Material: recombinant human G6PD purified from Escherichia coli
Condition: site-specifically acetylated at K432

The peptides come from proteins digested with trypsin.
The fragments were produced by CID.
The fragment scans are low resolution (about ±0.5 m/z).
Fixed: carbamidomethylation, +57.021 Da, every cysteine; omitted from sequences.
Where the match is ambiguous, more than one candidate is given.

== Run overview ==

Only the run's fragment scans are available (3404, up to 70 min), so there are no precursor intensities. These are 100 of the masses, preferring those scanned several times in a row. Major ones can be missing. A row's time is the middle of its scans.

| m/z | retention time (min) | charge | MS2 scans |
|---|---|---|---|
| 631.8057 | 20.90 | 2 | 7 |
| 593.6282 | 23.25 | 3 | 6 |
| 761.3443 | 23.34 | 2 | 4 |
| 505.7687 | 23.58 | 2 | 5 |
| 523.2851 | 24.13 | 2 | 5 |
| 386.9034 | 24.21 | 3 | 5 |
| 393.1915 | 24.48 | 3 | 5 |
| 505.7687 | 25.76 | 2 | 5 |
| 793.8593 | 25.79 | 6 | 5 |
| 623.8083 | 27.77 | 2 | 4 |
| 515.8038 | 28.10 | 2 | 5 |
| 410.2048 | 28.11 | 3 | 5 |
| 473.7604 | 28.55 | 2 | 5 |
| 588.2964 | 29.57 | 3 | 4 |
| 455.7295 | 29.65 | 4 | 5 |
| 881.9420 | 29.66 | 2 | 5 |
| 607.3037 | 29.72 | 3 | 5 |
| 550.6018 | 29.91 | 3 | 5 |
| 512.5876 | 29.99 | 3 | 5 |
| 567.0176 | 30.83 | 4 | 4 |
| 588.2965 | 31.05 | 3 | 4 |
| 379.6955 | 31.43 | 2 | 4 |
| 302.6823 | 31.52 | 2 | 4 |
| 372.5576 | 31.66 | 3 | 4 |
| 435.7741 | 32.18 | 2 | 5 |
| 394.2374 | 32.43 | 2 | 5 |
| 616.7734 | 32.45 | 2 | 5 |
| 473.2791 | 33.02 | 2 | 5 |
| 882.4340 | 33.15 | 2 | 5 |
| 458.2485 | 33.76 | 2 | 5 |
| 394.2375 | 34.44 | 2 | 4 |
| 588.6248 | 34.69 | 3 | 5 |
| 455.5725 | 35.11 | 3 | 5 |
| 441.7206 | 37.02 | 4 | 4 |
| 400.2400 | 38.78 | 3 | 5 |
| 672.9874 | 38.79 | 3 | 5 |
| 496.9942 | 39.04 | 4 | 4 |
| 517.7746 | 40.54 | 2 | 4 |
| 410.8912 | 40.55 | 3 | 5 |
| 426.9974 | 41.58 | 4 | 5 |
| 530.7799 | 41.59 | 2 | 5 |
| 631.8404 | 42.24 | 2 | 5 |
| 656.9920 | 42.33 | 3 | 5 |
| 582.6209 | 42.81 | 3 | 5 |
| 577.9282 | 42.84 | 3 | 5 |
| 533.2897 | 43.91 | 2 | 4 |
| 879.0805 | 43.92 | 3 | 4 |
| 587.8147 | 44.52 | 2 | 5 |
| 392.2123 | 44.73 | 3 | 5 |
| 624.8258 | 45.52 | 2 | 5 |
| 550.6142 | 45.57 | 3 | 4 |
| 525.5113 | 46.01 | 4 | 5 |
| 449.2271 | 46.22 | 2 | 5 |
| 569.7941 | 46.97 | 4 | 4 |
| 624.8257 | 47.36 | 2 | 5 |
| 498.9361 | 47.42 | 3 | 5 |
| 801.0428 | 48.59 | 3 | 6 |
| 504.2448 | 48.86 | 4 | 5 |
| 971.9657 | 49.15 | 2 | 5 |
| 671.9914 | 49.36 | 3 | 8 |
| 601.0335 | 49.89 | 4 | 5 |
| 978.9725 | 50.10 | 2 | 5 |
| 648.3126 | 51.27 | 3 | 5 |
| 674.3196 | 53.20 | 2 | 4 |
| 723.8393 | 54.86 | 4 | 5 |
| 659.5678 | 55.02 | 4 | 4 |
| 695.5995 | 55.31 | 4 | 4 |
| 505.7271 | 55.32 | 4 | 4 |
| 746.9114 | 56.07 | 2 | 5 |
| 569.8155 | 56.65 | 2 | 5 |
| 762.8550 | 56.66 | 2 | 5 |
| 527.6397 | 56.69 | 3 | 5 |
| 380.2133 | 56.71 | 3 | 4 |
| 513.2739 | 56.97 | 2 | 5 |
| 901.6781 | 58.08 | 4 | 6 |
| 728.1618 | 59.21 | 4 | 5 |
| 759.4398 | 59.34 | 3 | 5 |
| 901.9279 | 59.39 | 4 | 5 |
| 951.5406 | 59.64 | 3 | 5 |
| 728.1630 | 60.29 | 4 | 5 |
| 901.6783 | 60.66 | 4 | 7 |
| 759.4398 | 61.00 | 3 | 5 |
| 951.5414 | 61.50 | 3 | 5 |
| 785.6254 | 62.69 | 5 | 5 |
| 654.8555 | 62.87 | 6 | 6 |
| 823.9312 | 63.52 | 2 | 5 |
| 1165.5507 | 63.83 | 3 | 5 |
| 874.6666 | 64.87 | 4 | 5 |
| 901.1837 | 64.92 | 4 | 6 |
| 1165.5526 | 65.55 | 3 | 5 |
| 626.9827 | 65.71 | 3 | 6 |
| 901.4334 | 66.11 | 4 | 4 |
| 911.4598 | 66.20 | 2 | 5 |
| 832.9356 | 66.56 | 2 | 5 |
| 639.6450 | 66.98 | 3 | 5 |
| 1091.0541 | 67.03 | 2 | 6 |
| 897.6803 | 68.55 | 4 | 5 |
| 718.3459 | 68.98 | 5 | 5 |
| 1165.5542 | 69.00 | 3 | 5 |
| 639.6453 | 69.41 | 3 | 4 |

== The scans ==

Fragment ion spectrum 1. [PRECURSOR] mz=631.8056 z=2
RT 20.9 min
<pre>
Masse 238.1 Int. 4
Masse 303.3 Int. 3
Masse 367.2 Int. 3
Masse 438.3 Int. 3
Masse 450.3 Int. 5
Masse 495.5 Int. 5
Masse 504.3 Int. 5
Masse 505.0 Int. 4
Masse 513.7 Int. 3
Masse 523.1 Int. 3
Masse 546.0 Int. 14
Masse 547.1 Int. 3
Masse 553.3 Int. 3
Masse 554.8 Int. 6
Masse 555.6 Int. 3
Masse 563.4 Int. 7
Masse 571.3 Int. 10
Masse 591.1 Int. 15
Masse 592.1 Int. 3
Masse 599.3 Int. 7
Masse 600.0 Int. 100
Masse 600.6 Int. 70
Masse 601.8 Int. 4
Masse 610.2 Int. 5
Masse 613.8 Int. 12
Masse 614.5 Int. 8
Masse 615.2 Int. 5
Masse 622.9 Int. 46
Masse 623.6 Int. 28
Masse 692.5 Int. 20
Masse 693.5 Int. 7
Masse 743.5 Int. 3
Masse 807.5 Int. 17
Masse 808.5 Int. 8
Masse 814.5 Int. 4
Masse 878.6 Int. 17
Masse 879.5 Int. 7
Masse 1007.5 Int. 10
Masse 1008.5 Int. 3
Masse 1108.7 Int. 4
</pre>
First choice: GPTEADELM(ox)KR (0.99)
Interpreted peaks: b3-H2O at 238.1; y2 at 303.3; b4-H2O at 367.2; b5-H2O at 438.3; y3 at 450.3; y8++ at 504.3; y9-H2O++ at 546.0; b6-H2O at 553.3; y9++ at 554.8; y4 at 563.4; b6 at 571.3; p-H2O++ at 622.9; y5 at 692.5; y5 13C at 693.5; y6 at 807.5; y6 13C at 808.5; y7 at 878.6; y7 13C at 879.5; y8 at 1007.5; y8 13C at 1008.5; y9 at 1108.7

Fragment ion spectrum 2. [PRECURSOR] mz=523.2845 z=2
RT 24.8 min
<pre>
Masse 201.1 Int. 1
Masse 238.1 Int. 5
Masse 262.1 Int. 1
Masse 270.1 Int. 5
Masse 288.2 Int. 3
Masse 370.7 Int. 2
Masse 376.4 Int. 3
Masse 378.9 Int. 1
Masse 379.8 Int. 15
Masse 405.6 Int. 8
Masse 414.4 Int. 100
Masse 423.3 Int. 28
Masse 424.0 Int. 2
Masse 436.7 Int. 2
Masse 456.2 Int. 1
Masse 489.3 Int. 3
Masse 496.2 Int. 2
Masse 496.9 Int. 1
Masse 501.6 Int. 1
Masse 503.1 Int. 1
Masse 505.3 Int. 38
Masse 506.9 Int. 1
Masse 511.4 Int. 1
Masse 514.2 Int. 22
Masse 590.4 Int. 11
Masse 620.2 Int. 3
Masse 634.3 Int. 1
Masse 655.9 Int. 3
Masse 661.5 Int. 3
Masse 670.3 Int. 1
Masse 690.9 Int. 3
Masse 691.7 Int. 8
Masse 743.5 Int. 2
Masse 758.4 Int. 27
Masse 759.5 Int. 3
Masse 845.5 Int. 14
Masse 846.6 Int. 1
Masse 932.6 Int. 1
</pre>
First choice: LSSPATLNSR (0.99)
Interpreted peaks: y2 at 262.1; b3-H2O at 270.1; b3 at 288.2; y3 at 376.4; y7++ at 379.8; y8-H2O++ at 414.4; y8++ at 423.3; y4 at 489.3; p-H2O++ at 514.2; y5 at 590.4; y6 at 661.5; y7 at 758.4; y7 13C at 759.5; y8 at 845.5; y8 13C at 846.6

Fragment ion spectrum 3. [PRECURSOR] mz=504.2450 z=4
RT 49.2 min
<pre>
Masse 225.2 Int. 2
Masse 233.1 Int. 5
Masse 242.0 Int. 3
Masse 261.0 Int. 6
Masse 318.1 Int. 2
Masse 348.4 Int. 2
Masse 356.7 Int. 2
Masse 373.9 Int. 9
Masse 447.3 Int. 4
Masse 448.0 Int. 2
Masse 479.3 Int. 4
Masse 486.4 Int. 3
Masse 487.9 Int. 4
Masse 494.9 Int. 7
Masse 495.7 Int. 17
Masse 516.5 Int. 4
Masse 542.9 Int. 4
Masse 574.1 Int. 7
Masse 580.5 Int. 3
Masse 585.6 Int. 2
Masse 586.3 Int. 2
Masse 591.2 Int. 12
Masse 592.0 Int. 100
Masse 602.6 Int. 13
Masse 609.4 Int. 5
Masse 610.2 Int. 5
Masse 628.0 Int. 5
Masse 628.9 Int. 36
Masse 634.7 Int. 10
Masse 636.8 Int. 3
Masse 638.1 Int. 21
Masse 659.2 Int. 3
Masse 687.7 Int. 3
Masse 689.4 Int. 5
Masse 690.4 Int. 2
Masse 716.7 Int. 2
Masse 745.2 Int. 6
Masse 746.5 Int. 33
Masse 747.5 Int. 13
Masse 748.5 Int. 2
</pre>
First choice: EAGGGGVGGPGAKSAAQAAAQTNS (0.60)
Interpreted peaks: y6 at 591.2; y14++ at 638.1

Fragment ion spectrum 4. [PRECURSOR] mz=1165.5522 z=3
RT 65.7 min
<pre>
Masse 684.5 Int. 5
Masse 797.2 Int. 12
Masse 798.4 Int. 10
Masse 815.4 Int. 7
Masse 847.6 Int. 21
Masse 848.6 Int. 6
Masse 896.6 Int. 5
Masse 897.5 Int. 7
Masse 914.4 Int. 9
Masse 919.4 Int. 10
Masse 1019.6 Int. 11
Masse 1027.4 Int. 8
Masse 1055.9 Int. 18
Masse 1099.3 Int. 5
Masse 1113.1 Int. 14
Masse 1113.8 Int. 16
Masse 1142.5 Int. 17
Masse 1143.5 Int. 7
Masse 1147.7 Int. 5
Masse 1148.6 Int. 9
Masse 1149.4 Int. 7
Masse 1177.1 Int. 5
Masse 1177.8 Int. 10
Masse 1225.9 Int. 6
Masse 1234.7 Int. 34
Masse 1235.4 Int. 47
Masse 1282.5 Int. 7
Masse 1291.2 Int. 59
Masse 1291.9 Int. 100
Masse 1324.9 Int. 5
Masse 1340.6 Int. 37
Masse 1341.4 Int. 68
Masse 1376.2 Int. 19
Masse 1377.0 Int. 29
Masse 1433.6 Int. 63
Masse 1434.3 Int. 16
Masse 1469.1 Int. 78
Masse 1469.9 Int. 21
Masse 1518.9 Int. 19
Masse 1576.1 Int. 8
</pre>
First choice: AEGSDVANAVLDGADCIMLSGETAKGDYPLEAVR (0.99)
Interpreted peaks: y6 at 684.5; y15++ or b9-H2O at 797.2; b9 at 815.4; y7 at 847.6; y7 13C at 848.6; b10-H2O at 896.6; b10-NH3 at 897.5; b10 at 914.4; y17++ at 919.4; y9 at 1019.6; b11 at 1027.4; y19++ at 1055.9; y20++ at 1113.1; b12 at 1142.5; b12 13C at 1143.5; y10 at 1147.7; y21++ at 1148.6; y22++ at 1177.1; y23++ at 1234.7; y24++ at 1291.2; b27++ at 1324.9; y25++ at 1340.6; y26++ at 1376.2; y27++ at 1433.6; y28++ at 1469.1; y30++ or b31++ at 1576.1

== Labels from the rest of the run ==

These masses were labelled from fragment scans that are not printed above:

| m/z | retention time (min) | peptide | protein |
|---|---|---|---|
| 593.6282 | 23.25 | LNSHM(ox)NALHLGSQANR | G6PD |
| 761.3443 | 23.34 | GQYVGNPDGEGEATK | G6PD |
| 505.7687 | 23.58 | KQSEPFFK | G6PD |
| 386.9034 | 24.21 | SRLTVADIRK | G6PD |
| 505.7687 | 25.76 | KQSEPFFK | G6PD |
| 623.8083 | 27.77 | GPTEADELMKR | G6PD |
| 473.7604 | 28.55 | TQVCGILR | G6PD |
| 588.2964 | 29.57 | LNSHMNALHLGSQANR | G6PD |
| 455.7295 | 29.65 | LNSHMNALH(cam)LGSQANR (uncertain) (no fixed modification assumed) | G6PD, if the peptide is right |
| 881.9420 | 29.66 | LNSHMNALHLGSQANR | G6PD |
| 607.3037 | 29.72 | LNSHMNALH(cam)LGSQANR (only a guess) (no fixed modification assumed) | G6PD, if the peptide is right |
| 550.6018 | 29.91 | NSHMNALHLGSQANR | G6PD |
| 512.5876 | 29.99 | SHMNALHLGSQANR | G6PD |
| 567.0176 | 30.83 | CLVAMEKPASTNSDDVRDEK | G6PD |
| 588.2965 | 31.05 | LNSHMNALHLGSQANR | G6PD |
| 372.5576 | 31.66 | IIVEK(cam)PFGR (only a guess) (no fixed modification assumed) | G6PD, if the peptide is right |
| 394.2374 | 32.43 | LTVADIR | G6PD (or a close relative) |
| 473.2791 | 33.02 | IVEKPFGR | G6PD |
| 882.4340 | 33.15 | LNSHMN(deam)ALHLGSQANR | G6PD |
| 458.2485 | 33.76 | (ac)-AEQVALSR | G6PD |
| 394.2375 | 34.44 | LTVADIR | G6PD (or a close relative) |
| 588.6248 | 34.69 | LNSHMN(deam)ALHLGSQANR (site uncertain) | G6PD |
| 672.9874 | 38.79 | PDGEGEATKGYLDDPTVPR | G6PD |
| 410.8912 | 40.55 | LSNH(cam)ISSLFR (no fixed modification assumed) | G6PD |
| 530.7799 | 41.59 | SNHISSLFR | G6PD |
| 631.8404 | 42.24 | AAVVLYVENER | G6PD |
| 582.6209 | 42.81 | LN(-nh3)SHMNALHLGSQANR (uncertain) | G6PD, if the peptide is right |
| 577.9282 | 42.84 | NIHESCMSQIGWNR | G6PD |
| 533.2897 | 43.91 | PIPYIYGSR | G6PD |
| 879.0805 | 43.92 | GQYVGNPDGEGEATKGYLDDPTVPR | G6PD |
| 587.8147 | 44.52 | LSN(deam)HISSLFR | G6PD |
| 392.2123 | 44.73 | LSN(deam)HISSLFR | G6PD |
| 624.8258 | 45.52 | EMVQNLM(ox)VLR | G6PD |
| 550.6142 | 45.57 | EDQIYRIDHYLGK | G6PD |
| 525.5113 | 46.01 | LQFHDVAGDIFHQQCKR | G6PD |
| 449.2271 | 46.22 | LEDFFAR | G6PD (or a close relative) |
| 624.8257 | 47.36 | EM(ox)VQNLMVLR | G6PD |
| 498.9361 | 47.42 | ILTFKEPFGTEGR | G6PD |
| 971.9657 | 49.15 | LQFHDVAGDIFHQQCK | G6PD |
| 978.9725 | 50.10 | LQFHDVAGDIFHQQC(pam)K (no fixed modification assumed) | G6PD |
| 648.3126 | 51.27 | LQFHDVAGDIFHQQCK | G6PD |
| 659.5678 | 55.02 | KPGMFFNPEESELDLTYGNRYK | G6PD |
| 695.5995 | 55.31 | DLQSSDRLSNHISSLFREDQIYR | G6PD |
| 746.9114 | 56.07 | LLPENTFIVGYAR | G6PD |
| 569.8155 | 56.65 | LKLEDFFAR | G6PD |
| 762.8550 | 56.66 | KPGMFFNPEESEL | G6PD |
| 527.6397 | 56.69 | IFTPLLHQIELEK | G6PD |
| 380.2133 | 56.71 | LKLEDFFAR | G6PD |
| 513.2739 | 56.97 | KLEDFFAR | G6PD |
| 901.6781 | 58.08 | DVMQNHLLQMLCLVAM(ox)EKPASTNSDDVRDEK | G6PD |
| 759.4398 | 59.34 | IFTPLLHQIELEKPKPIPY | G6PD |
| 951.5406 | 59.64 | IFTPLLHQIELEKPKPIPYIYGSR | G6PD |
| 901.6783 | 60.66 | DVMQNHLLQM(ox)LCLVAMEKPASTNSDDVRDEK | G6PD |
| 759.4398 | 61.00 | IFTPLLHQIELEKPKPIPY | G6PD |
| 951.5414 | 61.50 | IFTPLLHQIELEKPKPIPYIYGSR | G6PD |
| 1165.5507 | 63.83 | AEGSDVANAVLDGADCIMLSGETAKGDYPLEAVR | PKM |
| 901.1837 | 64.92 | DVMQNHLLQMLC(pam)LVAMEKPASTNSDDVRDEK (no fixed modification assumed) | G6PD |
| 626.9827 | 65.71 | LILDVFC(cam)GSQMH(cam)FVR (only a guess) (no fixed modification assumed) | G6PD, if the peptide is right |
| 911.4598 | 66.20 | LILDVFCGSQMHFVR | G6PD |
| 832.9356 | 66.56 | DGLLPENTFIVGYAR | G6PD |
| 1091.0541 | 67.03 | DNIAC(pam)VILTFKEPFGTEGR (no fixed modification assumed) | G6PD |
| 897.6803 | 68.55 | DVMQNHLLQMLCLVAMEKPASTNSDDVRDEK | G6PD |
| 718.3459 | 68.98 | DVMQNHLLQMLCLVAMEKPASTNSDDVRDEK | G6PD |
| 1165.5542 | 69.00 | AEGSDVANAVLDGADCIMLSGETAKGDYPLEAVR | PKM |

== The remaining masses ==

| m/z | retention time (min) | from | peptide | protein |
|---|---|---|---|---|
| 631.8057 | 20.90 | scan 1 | GPTEADELM(ox)KR | G6PD |
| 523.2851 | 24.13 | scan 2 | LSSPATLNSR | Trypsin (P00761) of Sus scrofa, a contaminant |
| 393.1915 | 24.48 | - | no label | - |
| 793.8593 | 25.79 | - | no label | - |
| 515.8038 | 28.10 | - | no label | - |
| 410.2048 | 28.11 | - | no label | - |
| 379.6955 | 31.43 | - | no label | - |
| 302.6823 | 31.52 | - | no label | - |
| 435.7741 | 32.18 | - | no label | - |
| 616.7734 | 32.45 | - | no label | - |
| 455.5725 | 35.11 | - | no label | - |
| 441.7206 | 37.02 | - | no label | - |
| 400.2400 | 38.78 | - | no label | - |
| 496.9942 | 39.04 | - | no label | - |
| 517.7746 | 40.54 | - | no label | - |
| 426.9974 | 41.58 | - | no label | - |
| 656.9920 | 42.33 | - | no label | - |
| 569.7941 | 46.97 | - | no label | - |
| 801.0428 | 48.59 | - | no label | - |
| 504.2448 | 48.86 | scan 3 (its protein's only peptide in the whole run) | EAGGGGVGGPGAKSAAQAAAQTNS (uncertain) | SERBP1, if the peptide is right (rests on one peptide) |
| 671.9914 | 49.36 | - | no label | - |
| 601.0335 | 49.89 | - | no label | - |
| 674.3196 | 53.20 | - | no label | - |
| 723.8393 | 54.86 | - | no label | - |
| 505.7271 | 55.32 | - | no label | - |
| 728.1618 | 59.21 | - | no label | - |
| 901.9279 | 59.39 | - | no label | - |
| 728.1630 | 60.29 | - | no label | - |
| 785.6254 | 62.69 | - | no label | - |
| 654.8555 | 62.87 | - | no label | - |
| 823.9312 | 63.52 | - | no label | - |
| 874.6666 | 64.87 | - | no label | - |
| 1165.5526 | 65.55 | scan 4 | AEGSDVANAVLDGADCIMLSGETAKGDYPLEAVR | PKM |
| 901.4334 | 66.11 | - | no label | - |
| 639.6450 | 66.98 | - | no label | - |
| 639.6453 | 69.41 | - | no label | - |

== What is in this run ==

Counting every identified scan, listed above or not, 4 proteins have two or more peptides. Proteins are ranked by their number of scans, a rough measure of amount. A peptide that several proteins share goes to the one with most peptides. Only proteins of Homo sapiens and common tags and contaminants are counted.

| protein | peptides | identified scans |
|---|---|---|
| Glucose-6-phosphate 1-dehydrogenase (G6PD, P11413) | 114 | 1509 |
| Pyruvate kinase PKM (PKM, P14618) | 5 | 42 |
| Trypsin (P00761, Sus scrofa), a common contaminant | 4 | 24 |
| Albumin (ALB, P02768) | 3 | 9 |